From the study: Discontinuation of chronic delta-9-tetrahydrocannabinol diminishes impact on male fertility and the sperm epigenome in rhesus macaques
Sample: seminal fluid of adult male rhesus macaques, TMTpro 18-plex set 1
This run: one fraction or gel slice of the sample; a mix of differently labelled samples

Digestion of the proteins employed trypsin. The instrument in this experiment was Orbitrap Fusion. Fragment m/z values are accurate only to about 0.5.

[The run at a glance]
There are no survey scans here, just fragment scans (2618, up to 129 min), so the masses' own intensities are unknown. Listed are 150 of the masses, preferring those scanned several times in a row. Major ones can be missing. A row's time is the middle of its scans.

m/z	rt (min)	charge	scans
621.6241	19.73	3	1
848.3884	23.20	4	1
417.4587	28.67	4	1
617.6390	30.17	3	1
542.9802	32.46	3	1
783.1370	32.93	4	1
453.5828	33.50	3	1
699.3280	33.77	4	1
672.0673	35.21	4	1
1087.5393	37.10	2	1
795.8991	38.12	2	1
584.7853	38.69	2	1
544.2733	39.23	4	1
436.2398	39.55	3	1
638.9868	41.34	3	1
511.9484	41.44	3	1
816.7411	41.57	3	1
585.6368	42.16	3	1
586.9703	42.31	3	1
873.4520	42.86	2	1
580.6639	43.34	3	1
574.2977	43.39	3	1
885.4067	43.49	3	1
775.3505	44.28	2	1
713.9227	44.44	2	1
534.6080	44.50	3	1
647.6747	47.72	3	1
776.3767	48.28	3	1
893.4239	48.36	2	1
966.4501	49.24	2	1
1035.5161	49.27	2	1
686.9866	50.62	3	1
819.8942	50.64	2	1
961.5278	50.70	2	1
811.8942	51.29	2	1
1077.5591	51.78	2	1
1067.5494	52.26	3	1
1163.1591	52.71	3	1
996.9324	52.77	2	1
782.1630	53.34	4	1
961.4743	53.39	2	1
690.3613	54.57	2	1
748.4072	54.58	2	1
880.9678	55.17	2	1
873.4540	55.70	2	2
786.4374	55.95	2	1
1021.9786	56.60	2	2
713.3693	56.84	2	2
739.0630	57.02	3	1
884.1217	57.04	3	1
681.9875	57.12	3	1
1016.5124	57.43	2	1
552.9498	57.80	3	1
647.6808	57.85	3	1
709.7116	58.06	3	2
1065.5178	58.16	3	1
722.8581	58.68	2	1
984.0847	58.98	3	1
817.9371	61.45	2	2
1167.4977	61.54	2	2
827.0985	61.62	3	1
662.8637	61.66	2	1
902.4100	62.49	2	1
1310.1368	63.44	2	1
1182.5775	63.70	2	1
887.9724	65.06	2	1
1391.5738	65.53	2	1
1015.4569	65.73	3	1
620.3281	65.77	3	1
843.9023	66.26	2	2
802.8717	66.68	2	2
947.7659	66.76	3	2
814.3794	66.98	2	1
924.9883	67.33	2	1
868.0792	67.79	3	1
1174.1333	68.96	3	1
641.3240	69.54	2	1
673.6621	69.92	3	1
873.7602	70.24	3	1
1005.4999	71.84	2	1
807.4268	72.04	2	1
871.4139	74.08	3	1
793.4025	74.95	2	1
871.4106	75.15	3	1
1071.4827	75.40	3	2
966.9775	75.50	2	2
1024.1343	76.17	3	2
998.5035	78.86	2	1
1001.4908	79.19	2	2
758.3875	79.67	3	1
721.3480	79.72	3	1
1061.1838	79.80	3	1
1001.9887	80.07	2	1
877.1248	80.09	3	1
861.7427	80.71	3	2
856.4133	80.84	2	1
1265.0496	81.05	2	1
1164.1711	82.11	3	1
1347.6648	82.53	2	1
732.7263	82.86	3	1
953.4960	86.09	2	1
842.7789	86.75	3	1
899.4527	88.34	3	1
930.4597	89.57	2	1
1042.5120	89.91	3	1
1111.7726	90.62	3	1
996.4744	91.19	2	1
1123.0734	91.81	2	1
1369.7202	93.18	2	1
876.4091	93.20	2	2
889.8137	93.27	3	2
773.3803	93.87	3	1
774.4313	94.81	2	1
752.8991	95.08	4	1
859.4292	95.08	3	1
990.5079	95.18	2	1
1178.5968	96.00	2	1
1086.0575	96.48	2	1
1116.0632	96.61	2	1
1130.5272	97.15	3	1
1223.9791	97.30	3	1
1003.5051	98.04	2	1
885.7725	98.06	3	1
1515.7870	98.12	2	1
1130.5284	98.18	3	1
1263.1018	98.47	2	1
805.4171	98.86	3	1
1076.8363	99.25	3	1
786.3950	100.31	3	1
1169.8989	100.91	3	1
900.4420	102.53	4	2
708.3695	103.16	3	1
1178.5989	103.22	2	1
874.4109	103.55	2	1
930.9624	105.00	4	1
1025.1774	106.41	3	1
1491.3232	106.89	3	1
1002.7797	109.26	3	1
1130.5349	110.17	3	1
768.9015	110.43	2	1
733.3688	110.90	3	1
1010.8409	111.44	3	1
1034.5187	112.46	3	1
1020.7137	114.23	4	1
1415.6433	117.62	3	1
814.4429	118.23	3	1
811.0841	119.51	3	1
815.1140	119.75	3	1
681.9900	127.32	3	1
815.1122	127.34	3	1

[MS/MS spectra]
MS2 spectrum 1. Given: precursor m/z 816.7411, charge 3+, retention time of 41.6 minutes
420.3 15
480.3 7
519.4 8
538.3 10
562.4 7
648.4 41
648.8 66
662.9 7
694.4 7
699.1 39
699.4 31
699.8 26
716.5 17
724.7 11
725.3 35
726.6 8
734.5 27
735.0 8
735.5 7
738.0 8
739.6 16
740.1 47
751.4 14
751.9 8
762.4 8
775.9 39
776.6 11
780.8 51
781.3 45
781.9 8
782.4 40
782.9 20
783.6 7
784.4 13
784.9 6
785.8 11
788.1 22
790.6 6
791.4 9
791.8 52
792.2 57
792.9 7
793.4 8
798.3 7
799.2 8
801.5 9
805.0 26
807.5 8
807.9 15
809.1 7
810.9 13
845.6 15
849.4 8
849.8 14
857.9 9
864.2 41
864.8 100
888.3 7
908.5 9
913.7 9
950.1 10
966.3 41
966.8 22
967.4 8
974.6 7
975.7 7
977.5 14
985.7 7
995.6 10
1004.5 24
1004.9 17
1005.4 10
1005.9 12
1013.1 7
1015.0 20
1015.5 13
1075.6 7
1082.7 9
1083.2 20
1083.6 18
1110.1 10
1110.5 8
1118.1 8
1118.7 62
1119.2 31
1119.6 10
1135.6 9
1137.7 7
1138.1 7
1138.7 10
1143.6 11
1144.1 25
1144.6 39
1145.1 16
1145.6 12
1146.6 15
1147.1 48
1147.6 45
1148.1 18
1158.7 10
Explained peaks:
  716.5 y4
  845.6 y5
  974.6 y6
  1075.6 y7
  1015.0 y16²⁺
  420.3 b1
  519.4 b2
  734.5 b4
  908.5 b6
  995.6 b7
  1158.7 b8
  738.0 b11²⁺
  1083.2 b14²⁺
  1118.7 b15²⁺
  791.8 b16³⁺
  977.5 b7-H2O
  857.9 y13²⁺ or b13-H2O²⁺
  810.9 precursor-H2O³⁺
Best match: [TMTpro]-DVSQSSSYSQTEEK[TMTpro]AHG - 90%

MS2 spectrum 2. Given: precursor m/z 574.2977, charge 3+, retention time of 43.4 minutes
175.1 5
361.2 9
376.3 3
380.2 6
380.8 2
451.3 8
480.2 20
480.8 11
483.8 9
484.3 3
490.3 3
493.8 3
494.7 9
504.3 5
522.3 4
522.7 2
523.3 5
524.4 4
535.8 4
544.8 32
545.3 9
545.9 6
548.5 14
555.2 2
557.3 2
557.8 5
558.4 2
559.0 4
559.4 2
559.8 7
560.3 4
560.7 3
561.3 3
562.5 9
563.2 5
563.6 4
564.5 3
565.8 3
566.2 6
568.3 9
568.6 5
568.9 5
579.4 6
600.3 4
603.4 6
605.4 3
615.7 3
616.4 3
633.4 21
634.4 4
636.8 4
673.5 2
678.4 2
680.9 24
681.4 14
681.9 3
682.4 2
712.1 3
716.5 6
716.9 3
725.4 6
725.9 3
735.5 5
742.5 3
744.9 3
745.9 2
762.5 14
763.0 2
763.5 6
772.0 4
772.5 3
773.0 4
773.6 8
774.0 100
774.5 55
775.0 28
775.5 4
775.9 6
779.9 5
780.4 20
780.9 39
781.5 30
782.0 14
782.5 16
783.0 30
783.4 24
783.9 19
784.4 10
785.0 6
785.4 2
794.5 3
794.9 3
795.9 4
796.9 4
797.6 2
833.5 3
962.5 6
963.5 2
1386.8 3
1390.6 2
Explained peaks:
  175.1 y1
  361.2 y3
  490.3 y4
  603.4 y5
  380.2 y6²⁺
  480.2 y8²⁺
  544.8 y9²⁺
  673.5 y11²⁺
  376.3 b1
  504.3 b2
  633.4 b3
  762.5 b4
  833.5 b5
  962.5 b6
  559.8 b7²⁺
  680.9 b9²⁺
  716.5 b10²⁺
  774.0 b11²⁺
  605.4 a3
  568.3 precursor-H2O³⁺
  634.4 b3 M+1
  963.5 b6 M+1
Best match: [TMTpro]-AQEEAERLEADR - 99%

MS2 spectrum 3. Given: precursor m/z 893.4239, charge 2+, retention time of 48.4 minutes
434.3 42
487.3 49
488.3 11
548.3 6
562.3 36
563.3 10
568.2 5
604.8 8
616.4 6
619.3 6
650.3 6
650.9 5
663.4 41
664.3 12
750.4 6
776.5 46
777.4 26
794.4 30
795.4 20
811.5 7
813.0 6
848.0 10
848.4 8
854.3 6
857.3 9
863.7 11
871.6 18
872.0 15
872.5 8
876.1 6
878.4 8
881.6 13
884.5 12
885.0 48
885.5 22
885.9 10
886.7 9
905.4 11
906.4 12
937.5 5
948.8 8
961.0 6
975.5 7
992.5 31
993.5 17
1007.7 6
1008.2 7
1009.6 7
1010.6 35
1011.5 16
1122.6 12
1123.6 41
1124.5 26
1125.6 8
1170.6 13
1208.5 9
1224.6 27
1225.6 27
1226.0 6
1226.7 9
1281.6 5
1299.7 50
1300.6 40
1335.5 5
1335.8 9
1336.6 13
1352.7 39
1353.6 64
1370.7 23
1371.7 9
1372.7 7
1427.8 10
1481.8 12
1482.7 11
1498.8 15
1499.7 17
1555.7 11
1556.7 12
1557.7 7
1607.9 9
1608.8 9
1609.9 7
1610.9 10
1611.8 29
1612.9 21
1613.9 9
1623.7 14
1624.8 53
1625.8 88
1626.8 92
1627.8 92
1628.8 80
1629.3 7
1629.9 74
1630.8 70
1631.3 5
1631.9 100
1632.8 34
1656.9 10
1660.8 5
Explained peaks:
  487.3 y5
  616.4 y6
  776.5 y7
  905.4 y8
  992.5 y9
  1123.6 y10
  1224.6 y11
  1352.7 y12
  434.3 b1
  663.4 b3
  794.4 b4
  881.6 b5
  1010.6 b6
  1170.6 b7
  1299.7 b8
  1370.7 b9
  1427.8 b10
  1498.8 b11
  1611.8 b12
  975.5 y9-NH3
  1281.6 b8-H2O
  1353.6 b9-NH3
  562.3 b2 or y10²⁺
  884.5 precursor-H2O²⁺
  488.3 y5 M+1
  664.3 b3 M+1
  795.4 b4 M+1
  1011.5 b6 M+1
  1124.5 y10 M+1
  1300.6 b8 M+1
  1371.7 b9 M+1
  1499.7 b11 M+1
  1612.9 b12 M+1
Best match: [TMTpro]-EQTMSEC[Carbamidomethyl]EAGALR - 99%

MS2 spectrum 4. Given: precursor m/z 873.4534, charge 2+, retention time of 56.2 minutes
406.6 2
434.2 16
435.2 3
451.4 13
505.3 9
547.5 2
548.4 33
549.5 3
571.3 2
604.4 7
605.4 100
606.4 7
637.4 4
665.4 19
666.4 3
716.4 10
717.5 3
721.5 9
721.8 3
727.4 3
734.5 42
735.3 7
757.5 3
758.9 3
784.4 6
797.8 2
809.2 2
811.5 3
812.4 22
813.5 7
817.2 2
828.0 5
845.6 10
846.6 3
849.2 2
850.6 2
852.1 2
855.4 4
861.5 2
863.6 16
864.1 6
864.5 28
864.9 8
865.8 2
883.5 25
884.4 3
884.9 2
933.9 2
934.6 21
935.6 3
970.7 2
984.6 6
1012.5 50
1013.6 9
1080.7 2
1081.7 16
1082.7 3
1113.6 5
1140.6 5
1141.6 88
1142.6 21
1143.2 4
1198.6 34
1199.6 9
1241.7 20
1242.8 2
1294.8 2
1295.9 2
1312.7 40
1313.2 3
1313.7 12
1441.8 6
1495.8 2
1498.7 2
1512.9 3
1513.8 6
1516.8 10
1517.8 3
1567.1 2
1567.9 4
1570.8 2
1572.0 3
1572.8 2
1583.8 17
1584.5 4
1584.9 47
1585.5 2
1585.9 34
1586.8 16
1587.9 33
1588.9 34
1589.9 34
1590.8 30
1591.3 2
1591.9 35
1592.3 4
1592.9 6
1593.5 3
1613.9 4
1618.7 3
Explained peaks:
  451.4 y1
  548.4 y2
  605.4 y3
  734.5 y4
  863.6 y5
  934.6 y6
  1081.7 y7
  1241.7 y8
  1312.7 y9
  434.2 b1
  505.3 b2
  665.4 b3
  812.4 b4
  883.5 b5
  1012.5 b6
  1141.6 b7
  1198.6 b8
  716.4 y4-H2O
  845.6 y5-H2O
  1294.8 y9-H2O
  637.4 a3
  784.4 a4
  1113.6 a7
  864.5 precursor-H2O²⁺
  435.2 b1 M+1
  549.5 y2 M+1
  606.4 y3 M+1
  666.4 b3 M+1
  813.5 b4 M+1
  884.4 b5 M+1
  935.6 y6 M+1
  1013.6 b6 M+1
  1082.7 y7 M+1
  1142.6 b7 M+1
  1199.6 b8 M+1
  1242.8 y8 M+1
  1295.9 y9-H2O M+1
Best match: [TMTpro]-EAC[Carbamidomethyl]FAEEGPK[TMTpro] - 99%

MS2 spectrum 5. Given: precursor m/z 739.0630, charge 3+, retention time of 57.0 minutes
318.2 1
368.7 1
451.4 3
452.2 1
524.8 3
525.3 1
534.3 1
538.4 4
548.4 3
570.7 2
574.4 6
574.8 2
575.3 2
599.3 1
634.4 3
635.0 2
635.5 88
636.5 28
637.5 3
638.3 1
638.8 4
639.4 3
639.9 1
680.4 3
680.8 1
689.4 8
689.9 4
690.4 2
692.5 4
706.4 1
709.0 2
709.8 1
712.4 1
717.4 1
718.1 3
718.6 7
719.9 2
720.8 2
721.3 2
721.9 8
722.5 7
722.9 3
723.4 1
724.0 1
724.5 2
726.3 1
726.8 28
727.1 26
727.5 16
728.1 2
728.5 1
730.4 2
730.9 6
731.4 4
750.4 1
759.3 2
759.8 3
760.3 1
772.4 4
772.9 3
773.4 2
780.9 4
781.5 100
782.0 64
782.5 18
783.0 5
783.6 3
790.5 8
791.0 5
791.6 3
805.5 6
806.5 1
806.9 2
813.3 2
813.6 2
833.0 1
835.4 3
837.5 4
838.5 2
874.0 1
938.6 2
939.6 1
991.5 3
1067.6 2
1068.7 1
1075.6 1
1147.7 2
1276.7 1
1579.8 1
Explained peaks:
  451.4 y1
  538.4 y2
  635.5 y3
  837.5 y5
  639.4 b10²⁺
  689.9 b11²⁺
  791.0 b13²⁺
  574.4 b3-NH3
  759.3 b5-H2O
  731.4 b12-H2O²⁺
  782.0 b13-H2O²⁺
  452.2 y1 M+1
  636.5 y3 M+1
  838.5 y5 M+1
Best match: [TMTpro]-DGNSVNTGVETTTPSK[TMTpro] - 99%

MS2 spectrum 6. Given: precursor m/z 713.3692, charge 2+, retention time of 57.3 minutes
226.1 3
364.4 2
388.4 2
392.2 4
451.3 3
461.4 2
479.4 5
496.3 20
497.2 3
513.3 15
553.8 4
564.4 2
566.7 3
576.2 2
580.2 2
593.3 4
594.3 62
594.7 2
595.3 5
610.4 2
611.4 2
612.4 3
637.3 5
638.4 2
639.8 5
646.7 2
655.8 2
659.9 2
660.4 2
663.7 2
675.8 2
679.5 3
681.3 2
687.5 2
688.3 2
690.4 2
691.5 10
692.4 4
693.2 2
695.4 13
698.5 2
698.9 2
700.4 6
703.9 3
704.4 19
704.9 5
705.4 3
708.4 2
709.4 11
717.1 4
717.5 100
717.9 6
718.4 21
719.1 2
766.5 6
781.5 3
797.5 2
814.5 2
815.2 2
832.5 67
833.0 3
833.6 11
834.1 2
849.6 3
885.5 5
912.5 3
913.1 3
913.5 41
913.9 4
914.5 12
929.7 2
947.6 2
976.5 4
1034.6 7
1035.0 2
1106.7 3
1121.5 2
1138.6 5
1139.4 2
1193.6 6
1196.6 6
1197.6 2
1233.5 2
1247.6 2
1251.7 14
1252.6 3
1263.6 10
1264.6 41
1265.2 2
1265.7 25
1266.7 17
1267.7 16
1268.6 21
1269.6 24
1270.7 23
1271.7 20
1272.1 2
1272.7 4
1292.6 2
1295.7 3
Explained peaks:
  513.3 y4
  660.4 y5
  717.5 y6
  832.5 y7
  947.6 y8
  1034.6 y9
  479.4 b2
  594.3 b3
  709.4 b4
  766.5 b5
  913.5 b6
  1138.6 b8
  1251.7 b9
  496.3 y4-NH3
  700.4 y6-NH3
  814.5 y7-H2O
  461.4 b2-H2O
  691.5 b4-H2O
  1121.5 b8-NH3
  451.3 a2
  681.3 a4
  885.5 a6
  704.4 precursor-H2O²⁺
  497.2 y4-NH3 M+1
  1252.6 b9 M+1
Best match: [TMTpro]-SSDDGFPQIR - 99%

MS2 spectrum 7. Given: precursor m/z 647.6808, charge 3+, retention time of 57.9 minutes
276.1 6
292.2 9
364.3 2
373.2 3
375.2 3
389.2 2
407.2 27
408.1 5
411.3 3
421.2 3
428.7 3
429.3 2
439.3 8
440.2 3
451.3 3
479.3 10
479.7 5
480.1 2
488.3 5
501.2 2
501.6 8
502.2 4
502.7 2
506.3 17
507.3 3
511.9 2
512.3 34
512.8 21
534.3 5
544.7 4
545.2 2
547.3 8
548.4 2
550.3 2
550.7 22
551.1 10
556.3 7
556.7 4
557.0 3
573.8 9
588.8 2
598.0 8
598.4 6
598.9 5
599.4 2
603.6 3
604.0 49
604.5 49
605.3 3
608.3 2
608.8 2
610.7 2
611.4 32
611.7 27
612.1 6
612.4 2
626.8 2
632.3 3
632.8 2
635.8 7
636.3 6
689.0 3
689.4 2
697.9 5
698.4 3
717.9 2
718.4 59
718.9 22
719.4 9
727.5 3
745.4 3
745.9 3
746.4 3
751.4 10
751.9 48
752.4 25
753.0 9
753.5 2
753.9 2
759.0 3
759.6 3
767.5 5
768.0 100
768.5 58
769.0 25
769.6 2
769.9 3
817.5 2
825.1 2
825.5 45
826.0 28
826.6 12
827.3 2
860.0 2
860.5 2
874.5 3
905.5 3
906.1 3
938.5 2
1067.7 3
Explained peaks:
  292.2 y2
  407.2 y3
  506.3 y4
  938.5 y5
  1067.7 y6
  547.3 b2
  745.4 b4
  874.5 b5
  718.4 b7²⁺
  768.0 b8²⁺
  825.5 b9²⁺
  408.1 y3 M+1
  507.3 y4 M+1
  548.4 b2 M+1
Best match: [TMTpro]-NQPTEEK[TMTpro]VDC[Carbamidomethyl]I - 99%

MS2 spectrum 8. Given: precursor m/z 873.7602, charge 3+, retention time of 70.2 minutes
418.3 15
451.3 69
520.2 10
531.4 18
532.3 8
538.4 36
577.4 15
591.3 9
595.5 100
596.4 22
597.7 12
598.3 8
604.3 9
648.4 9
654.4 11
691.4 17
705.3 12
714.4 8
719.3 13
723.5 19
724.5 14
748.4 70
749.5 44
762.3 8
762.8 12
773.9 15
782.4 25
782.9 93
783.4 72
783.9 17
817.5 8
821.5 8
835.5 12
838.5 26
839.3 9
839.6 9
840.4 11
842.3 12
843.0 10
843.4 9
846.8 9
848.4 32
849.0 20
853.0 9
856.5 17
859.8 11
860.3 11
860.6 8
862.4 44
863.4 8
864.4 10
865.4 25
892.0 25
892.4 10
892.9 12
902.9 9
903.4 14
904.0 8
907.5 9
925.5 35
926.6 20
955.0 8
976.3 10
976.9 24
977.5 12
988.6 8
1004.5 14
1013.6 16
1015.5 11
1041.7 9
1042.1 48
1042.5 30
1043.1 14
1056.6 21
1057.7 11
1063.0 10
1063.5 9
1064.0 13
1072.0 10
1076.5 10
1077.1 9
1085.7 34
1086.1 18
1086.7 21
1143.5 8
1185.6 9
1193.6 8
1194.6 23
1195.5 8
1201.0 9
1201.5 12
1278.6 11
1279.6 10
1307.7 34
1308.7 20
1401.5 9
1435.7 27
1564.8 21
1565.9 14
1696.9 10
Explained peaks:
  451.3 y1
  538.4 y2
  595.5 y3
  723.5 y4
  838.5 y5
  925.5 y6
  1056.6 y7
  1185.6 y8
  748.4 b4
  1193.6 b8
  782.4 b11²⁺
  1041.7 b16²⁺
  577.4 y3-H2O
  821.5 y5-NH3
  907.5 y6-H2O
  817.5 b5-H2O
  835.5 b5 or y12²⁺
  596.4 y3 M+1
  926.6 y6 M+1
  1057.7 y7 M+1
Best match: [TMTpro]-DQTVSDNELQEMSDQGSK[TMTpro] - 99%

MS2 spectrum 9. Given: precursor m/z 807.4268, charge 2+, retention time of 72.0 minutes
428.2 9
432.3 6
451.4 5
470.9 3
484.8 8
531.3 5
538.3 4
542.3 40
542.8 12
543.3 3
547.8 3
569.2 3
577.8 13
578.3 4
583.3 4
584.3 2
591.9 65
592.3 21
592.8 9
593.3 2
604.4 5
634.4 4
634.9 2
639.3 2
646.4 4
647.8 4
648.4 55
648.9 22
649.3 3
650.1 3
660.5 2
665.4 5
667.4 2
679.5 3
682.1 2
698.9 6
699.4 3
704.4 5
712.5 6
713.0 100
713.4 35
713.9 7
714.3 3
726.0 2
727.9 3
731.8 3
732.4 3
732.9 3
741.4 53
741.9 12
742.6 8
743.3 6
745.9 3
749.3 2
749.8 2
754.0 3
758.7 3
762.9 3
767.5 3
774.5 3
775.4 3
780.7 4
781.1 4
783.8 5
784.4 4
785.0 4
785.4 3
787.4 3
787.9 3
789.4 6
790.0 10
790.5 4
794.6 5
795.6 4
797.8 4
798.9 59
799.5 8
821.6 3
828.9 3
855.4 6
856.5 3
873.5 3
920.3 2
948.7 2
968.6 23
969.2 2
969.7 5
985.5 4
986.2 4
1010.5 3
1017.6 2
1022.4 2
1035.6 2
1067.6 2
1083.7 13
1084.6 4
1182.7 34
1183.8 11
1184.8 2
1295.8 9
Explained peaks:
  432.3 y4
  531.3 y5
  646.4 y6
  873.5 y8
  1010.5 y9
  604.4 b3
  741.4 b4
  968.6 b6
  1083.7 b7
  542.3 b7²⁺
  1182.7 b8
  591.9 b8²⁺
  1295.8 b9
  648.4 b9²⁺
  713.0 b10²⁺
  798.9 precursor-H2O²⁺
  1084.6 b7 M+1
  1183.8 b8 M+1
Best match: [TMTpro]-LGEHNIDVLEGN - 99%

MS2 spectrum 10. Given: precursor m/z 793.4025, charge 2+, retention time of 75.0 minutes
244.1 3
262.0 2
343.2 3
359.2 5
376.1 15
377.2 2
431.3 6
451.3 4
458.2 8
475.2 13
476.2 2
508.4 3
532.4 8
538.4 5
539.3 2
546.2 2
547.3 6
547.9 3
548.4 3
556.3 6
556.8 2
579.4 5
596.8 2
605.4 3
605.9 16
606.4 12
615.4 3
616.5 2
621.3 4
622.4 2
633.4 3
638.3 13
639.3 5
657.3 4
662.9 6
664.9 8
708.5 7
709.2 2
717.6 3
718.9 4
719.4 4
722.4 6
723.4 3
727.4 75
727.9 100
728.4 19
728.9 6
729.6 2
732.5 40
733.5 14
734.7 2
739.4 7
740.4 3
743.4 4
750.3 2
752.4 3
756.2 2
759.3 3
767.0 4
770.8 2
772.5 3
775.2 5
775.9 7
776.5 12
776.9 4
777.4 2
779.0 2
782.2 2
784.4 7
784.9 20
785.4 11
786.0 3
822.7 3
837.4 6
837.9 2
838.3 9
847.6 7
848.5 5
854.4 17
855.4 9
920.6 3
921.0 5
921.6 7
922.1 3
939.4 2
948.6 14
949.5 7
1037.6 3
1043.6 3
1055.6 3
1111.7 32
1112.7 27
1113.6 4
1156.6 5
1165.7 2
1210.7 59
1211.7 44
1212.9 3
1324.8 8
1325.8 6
Explained peaks:
  376.1 y3
  475.2 y4
  638.3 y5
  739.4 y6
  854.4 y7
  532.4 b2
  633.4 b3
  732.5 b4
  847.6 b5
  948.6 b6
  1111.7 b7
  1210.7 b8
  1324.8 b9
  244.1 y2-H2O
  359.2 y3-NH3
  458.2 y4-NH3
  621.3 y5-NH3
  722.4 y6-NH3
  615.4 b3-H2O
  605.4 a3
  920.6 a6
  377.2 y3 M+1
  476.2 y4 M+1
  639.3 y5 M+1
  723.4 y6-NH3 M+1
  733.5 b4 M+1
  740.4 y6 M+1
  855.4 y7 M+1
  949.5 b6 M+1
  1112.7 b7 M+1
  1211.7 b8 M+1
  1325.8 b9 M+1
Best match: [TMTpro]-NLTVDTYVNEN - 99%

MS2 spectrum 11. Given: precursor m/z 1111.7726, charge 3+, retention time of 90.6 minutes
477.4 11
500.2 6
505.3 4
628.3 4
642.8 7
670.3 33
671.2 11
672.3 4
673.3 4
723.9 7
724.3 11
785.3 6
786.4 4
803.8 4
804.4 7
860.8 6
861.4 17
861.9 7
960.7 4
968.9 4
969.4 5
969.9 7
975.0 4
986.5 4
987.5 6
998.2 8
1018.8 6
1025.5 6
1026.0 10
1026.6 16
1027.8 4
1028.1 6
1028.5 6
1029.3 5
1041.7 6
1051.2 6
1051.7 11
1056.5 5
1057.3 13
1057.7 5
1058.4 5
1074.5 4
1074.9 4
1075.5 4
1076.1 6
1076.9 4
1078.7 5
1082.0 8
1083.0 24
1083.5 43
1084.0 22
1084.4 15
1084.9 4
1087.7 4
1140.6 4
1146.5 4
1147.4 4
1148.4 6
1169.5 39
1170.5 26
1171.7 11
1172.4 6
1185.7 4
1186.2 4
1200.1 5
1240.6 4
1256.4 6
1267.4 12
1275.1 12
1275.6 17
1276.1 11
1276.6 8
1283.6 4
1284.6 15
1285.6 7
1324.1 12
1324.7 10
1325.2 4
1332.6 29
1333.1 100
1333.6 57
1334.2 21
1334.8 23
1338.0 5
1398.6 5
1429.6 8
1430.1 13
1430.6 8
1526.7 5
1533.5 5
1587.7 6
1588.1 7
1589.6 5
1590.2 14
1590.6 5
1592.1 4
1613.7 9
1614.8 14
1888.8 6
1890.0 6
Explained peaks:
  670.3 y5
  785.3 y6
  1056.5 y8
  1169.5 y9
  1284.6 y10
  1526.7 y12
  1613.7 y13
  477.4 b2
  986.5 b5
  1146.5 b6
  1283.6 b7
  1025.5 b13²⁺
  1083.0 b14²⁺
  1275.1 b17²⁺
  1332.6 b18²⁺
  671.2 y5 M+1
  786.4 y6 M+1
  1147.4 b6 M+1
  1170.5 y9 M+1
  1285.6 y10 M+1
Best match: [TMTpro]-GDWC[Carbamidomethyl]YC[Carbamidomethyl]HYC[Carbamidomethyl]NSELDIRDDPC[Carbamidomethyl]C[Carbamidomethyl]SF - 99%

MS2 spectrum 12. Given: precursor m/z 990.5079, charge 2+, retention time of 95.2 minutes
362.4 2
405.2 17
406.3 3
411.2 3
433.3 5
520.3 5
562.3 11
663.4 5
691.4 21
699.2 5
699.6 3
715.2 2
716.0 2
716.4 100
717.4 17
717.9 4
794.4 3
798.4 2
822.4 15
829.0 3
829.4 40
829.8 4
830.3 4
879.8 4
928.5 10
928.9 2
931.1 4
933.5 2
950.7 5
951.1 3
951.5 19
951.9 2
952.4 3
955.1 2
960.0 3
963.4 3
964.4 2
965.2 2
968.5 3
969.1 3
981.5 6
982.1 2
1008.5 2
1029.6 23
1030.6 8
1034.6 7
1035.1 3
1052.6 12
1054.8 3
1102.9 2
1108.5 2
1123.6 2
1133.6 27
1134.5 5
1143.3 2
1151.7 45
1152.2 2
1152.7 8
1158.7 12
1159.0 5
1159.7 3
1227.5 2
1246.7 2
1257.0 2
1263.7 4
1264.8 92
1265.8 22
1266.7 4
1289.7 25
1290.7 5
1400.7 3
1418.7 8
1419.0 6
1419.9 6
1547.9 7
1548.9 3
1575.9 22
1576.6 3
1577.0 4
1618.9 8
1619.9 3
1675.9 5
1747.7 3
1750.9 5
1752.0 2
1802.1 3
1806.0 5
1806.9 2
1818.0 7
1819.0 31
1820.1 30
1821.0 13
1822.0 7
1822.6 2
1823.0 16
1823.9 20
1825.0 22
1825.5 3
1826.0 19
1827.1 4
Explained peaks:
  405.2 y3
  520.3 y4
  716.4 y6
  829.4 y7
  928.5 y8
  1029.6 y9
  1158.7 y10
  1289.7 y11
  1418.7 y12
  1618.9 y14
  362.4 b1
  433.3 b2
  562.3 b3
  691.4 b4
  822.4 b5
  951.5 b6
  1052.6 b7
  1151.7 b8
  1264.8 b9
  1575.9 b12
  1806.0 b14
  1400.7 y12-H2O
  933.5 b6-H2O
  1034.6 b7-H2O
  1133.6 b8-H2O
  1246.7 b9-H2O
  663.4 a4
  794.4 a5
  1123.6 a8
  981.5 precursor-H2O²⁺
  406.3 y3 M+1
  717.4 y6 M+1
  1030.6 y9 M+1
  1134.5 b8-H2O M+1
  1265.8 b9 M+1
  1290.7 y11 M+1
  1619.9 y14 M+1
  1806.9 b14 M+1
Best match: [TMTpro]-GAEEMETVIPVDVMR - 99%

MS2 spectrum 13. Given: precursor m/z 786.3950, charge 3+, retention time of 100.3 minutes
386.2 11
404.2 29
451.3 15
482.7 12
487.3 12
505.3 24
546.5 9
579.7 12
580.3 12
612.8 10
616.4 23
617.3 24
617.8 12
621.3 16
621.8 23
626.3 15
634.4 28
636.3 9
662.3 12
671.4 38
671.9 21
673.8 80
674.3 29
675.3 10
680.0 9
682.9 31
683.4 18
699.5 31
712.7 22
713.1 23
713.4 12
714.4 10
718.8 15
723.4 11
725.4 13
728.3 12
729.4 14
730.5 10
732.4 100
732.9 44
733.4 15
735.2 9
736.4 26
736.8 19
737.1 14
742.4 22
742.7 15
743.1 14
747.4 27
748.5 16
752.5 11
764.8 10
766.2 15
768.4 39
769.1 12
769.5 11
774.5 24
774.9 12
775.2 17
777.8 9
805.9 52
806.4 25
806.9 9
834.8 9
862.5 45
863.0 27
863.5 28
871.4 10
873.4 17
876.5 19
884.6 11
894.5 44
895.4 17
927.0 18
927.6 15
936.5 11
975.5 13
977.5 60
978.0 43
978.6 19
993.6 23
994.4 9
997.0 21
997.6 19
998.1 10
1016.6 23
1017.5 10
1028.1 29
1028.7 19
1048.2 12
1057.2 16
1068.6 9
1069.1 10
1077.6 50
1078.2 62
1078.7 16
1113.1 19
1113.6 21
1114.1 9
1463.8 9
Explained peaks:
  404.2 y4
  505.3 y5
  634.4 y6
  747.4 y7
  894.5 y8
  993.6 y9
  546.5 b2
  682.9 b9²⁺
  1463.8 b10
  732.9 b10²⁺
  805.9 b11²⁺
  862.5 b12²⁺
  927.0 b13²⁺
  977.5 b14²⁺
  487.3 y5-H2O
  617.3 y6-NH3
  729.4 y7-H2O
  876.5 y8-H2O
  673.8 b9-H2O²⁺
  748.5 y7 M+1
  895.4 y8 M+1
Best match: [TMTpro]-LQEGC[Carbamidomethyl]EETLVFIETGTAR - 90%

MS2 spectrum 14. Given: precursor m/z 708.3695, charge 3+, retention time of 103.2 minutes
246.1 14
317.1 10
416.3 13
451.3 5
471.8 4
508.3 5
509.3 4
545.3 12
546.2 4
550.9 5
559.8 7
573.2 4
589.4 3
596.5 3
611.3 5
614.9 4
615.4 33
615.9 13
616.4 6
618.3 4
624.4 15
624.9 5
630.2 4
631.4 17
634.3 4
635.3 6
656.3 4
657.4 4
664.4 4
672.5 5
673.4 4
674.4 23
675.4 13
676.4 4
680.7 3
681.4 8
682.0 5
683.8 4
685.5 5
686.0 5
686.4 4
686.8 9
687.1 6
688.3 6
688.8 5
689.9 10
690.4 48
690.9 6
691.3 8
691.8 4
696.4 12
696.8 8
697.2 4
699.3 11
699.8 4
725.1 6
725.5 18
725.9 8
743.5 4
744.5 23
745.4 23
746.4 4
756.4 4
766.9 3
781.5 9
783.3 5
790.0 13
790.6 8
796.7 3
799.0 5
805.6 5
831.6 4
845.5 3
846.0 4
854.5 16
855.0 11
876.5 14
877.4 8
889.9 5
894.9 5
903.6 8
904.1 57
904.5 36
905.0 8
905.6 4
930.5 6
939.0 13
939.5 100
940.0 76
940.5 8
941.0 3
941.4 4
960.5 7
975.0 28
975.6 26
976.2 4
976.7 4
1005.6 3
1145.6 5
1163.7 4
Explained peaks:
  246.1 y2
  317.1 y3
  416.3 y4
  545.3 y5
  674.4 y6
  745.4 y7
  876.5 y8
  1005.6 y9
  631.4 b4
  744.5 b5
  831.6 b6
  960.5 b7
  624.4 b10²⁺
  689.9 b11²⁺
  725.5 b12²⁺
  790.0 b13²⁺
  854.5 b14²⁺
  904.1 b15²⁺
  939.5 b16²⁺
  975.0 b17²⁺
  656.3 y6-H2O
  615.4 b10-H2O²⁺
  546.2 y5 M+1
  746.4 y7 M+1
  877.4 y8 M+1
Best match: [TMTpro]-GVGIISEGTEMAEEVAAR - 99%

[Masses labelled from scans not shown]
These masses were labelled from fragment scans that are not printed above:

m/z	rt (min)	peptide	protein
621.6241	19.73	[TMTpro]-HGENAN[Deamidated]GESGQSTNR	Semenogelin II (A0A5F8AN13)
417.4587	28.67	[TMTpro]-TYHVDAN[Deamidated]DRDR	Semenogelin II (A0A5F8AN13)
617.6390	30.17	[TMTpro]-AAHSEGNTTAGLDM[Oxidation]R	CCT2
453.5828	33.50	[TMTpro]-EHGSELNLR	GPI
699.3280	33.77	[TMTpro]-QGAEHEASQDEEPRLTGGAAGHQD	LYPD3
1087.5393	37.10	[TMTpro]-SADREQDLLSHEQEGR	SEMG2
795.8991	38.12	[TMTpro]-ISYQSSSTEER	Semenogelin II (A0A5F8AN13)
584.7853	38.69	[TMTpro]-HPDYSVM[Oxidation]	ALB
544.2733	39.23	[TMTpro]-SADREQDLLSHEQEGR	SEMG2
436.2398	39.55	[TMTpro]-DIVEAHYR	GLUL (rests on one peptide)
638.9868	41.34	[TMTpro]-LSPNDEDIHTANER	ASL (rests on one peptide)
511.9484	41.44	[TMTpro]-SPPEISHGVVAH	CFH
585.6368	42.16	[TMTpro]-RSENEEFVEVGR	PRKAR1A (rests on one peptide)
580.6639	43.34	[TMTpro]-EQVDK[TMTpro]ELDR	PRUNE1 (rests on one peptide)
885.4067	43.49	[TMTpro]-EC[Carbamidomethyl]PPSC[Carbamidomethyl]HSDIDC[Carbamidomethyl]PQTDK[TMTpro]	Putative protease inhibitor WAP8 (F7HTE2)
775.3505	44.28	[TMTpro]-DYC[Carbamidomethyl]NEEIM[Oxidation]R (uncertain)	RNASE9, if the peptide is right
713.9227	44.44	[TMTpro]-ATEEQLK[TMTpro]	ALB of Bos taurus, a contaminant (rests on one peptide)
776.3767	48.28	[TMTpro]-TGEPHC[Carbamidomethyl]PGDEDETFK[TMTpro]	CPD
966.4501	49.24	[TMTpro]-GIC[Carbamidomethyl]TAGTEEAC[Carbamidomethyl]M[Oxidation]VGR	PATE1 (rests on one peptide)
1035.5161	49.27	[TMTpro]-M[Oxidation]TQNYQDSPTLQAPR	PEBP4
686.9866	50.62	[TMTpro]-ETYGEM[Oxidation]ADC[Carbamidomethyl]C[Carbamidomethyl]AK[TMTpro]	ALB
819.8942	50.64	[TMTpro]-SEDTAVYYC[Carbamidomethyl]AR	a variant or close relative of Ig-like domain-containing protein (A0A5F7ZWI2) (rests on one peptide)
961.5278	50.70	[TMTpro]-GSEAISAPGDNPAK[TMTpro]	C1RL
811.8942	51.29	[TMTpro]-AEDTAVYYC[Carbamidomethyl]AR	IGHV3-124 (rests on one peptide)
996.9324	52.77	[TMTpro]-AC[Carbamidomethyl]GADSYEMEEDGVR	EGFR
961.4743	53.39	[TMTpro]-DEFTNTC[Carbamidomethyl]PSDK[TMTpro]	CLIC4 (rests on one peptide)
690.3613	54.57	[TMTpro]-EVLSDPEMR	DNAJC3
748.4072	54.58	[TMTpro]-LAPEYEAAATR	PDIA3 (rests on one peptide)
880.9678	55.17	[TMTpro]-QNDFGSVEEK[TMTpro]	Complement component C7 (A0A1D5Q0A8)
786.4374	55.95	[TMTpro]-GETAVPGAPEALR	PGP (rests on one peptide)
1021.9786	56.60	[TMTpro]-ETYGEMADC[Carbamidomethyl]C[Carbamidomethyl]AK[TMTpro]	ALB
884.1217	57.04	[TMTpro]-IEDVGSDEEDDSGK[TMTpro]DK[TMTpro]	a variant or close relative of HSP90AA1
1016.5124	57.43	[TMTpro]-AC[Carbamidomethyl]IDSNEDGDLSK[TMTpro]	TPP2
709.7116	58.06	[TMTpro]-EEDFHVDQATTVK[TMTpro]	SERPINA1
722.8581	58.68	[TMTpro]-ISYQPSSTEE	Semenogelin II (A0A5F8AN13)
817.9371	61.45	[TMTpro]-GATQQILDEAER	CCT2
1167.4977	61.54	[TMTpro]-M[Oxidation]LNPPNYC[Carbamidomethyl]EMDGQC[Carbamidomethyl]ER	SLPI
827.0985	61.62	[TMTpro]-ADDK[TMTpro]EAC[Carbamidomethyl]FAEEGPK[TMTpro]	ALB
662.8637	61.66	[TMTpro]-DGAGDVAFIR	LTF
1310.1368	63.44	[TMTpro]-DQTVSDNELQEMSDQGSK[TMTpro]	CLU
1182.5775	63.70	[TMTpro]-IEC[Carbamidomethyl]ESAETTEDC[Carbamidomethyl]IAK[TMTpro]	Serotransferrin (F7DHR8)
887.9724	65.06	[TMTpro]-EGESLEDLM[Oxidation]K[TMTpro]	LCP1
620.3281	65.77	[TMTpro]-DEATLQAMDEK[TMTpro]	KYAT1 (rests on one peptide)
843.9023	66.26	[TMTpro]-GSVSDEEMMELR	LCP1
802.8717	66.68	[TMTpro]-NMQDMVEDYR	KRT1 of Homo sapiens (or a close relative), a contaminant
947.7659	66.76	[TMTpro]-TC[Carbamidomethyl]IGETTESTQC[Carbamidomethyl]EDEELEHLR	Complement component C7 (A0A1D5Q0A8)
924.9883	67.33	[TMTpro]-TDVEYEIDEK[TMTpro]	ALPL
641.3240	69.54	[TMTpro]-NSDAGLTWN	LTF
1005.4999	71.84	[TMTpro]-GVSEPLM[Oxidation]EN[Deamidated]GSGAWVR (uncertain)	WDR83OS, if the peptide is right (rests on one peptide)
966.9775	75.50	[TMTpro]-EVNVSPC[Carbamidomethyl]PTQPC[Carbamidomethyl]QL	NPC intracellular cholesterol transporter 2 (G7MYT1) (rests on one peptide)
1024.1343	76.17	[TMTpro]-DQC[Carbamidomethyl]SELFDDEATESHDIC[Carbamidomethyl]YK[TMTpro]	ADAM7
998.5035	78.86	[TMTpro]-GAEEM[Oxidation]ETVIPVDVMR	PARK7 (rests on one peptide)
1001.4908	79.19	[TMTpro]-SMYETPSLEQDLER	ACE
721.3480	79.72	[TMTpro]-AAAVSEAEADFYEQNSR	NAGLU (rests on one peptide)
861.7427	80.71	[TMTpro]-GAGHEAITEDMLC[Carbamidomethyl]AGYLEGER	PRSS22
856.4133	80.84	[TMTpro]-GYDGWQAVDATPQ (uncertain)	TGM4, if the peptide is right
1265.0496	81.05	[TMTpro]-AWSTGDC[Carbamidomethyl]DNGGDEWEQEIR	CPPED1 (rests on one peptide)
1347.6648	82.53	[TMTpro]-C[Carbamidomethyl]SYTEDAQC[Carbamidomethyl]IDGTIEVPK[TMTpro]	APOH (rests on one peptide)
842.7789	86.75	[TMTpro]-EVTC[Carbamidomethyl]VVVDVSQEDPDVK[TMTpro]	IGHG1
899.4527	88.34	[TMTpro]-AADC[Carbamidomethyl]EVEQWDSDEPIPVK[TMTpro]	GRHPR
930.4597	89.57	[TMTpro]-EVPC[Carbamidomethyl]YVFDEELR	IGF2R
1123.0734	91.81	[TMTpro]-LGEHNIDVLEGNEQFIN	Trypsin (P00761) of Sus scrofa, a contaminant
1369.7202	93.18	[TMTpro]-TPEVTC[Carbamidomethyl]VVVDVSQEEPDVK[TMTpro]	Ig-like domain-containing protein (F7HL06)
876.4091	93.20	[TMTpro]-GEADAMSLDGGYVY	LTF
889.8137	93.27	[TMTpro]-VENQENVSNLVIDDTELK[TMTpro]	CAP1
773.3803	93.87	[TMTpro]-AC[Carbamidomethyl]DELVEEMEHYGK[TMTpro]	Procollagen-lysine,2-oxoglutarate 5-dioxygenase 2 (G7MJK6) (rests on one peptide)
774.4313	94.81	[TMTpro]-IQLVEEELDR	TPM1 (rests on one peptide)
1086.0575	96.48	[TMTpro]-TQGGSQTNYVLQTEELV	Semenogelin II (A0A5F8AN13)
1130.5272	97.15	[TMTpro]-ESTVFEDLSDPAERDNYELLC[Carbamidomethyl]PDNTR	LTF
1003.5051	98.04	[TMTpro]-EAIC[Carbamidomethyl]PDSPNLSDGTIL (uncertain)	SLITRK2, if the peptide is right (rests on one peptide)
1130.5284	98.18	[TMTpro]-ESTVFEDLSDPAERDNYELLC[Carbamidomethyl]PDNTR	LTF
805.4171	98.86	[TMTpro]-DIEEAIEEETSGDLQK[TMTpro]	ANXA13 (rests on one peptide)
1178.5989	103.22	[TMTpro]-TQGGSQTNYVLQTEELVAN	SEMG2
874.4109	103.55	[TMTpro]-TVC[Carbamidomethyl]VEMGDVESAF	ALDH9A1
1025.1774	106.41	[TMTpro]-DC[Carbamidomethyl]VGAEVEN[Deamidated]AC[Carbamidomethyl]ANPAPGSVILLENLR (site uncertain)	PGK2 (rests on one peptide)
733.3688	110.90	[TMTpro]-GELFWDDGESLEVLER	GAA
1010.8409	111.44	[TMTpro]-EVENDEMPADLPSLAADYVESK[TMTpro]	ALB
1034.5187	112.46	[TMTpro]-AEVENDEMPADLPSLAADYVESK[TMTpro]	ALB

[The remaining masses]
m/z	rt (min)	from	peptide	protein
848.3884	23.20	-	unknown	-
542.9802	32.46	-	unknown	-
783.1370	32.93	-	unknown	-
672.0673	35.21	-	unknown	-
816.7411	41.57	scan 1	[TMTpro]-DVSQSSSYSQTEEK[TMTpro]AHG	Semenogelin II (A0A5F8AN13)
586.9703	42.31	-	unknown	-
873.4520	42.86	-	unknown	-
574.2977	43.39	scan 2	[TMTpro]-AQEEAERLEADR	EZR
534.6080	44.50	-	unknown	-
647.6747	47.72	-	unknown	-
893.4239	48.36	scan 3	[TMTpro]-EQTMSEC[Carbamidomethyl]EAGALR	Complement component C7 (A0A1D5Q0A8)
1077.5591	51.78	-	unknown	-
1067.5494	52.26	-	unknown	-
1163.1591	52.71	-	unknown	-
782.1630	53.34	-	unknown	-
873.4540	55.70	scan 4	[TMTpro]-EAC[Carbamidomethyl]FAEEGPK[TMTpro]	ALB
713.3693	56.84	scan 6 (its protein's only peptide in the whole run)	[TMTpro]-SSDDGFPQIR	Sialate O-acetylesterase (G7NCV8) (rests on one peptide)
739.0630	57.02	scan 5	[TMTpro]-DGNSVNTGVETTTPSK[TMTpro]	Ig-like domain-containing protein (F7GMK4)
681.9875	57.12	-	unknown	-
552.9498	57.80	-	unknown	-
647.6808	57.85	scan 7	[TMTpro]-NQPTEEK[TMTpro]VDC[Carbamidomethyl]I	AGA
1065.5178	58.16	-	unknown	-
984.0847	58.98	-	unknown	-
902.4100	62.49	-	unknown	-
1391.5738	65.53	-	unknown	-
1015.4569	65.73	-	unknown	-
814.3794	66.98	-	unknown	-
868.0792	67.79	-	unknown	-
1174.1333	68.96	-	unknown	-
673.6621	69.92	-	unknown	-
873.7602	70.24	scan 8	[TMTpro]-DQTVSDNELQEMSDQGSK[TMTpro]	CLU
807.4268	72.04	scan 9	[TMTpro]-LGEHNIDVLEGN	Trypsin (P00761) of Sus scrofa, a contaminant
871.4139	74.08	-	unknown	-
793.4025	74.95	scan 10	[TMTpro]-NLTVDTYVNEN	TGM4
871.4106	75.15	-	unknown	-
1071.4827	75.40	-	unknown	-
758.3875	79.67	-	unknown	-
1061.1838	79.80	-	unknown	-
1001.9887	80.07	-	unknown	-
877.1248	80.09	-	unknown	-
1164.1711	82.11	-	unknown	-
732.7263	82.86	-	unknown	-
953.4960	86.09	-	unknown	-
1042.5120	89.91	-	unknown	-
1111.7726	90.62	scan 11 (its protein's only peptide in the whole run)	[TMTpro]-GDWC[Carbamidomethyl]YC[Carbamidomethyl]HYC[Carbamidomethyl]NSELDIRDDPC[Carbamidomethyl]C[Carbamidomethyl]SF	EDDM13 (rests on one peptide)
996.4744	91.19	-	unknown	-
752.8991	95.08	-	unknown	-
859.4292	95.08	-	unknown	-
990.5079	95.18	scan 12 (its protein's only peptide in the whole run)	[TMTpro]-GAEEMETVIPVDVMR	PARK7 (rests on one peptide)
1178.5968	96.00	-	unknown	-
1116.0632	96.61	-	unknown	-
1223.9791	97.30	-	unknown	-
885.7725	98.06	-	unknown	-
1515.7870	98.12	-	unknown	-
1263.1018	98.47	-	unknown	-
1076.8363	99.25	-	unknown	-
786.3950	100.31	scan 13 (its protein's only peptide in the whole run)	[TMTpro]-LQEGC[Carbamidomethyl]EETLVFIETGTAR	LYPD4 (rests on one peptide)
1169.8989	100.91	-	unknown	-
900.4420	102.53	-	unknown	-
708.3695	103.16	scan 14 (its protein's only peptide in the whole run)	[TMTpro]-GVGIISEGTEMAEEVAAR	Sodium/potassium-transporting ATPase subunit alpha (A0A8J8YDU7) (rests on one peptide)
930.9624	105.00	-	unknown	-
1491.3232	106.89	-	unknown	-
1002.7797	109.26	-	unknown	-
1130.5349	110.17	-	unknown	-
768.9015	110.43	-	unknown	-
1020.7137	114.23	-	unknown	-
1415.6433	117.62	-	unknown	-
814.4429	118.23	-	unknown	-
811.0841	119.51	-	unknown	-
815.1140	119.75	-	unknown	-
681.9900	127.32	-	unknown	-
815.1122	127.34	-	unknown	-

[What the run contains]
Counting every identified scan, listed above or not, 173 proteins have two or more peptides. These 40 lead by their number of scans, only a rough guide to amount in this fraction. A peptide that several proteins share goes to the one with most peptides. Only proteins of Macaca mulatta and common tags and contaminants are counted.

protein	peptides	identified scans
Semenogelin II (A0A5F8AN13)	46	137
Albumin (ALB, Q28522)	30	117
Protein-glutamine gamma-glutamyltransferase 4 (TGM4, A0A5F8AHV0)	15	91
Clusterin (CLU, A0A5F7ZJ02)	8	74
Serpin family A member 5 (SERPINA5, A0A5F8AF89)	6	67
Cystatin-C (CST3, O19092)	8	39
Complement component C7 (C7, A0A1D5Q0A8)	10	33
Lactotransferrin (LTF, F7BYZ5)	10	30
Semenogelin-2 (SEMG2, Q95196)	17	28
Complement C3 (C3, H9EXI6)	11	27
Heat shock protein 90 alpha family class A member 1 (HSP90AA1, A0A5F8ARZ4)	14	26
IGHG1*03 (IGHG1, A0AA48P936)	3	26
Serpin domain-containing protein (EGK_18506, A0A5K1UMZ5)	6	24
Lymphocyte cytosolic protein 1 (LCP1, F7HQU5)	7	21
Ig-like domain-containing protein (F7HL06)	3	21
WAP four-disulfide core domain protein 5 (SLPI, A0A5F7ZQ54)	7	17
Vitamin D-binding protein (GC, F6WR51)	6	16
Lysosomal alpha-glucosidase (GAA, F7AD90)	6	14
Keratin, type I cytoskeletal 10 (KRT10, P13645, Homo sapiens), a common contaminant	10	12
Brain abundant membrane attached signal protein 1 (BASP1, H9ERL9)	9	11
ADAM metallopeptidase domain 7 (ADAM7, A0A5K1VF20)	6	11
Cation-independent mannose-6-phosphate receptor (IGF2R, F6RDI1)	5	11
Golgi apparatus protein 1 (GLG1, A0A1D5Q1M7)	8	10
Inactive ribonuclease-like protein 9 (RNASE9, Q7YRH3)	3	10
Glutathione hydrolase (LOC700936, A0A5F7ZVA7)	8	9
Apolipoprotein E (APOE, Q28502)	7	9
Keratin, type I cytoskeletal 9 (KRT9, P35527, Homo sapiens), a common contaminant	5	9
Serotransferrin (TF, F7DHR8)	5	9
Extracellular matrix protein 1 (ECM1, A0A5K1UPK1)	5	9
Ig-like domain-containing protein (F7GMK4)	5	9
Cysteine-rich secretory protein 1 (CRISP1, Q9XSD3)	6	8
Polymeric immunoglobulin receptor (PIGR, F6WY82)	5	8
CD177 molecule (CD177, F7H098)	5	8
Keratin, type II cytoskeletal 1 (KRT1, P04264, Homo sapiens), a common contaminant	4	8
Fructose-bisphosphate aldolase (ALDOA, F6SYK0)	4	8
Angiotensin-converting enzyme (ACE, A0A1D5R9B8)	3	8
N(4)-(Beta-N-acetylglucosaminyl)-L-asparaginase (AGA, H9EXP4)	3	8
VWFA domain-containing protein (LOC715292, F6Q2F7)	2	8
Serine protease 22 (PRSS22, A0A1D5R5A4)	2	8
Ezrin (EZR, F6QSQ3)	6	7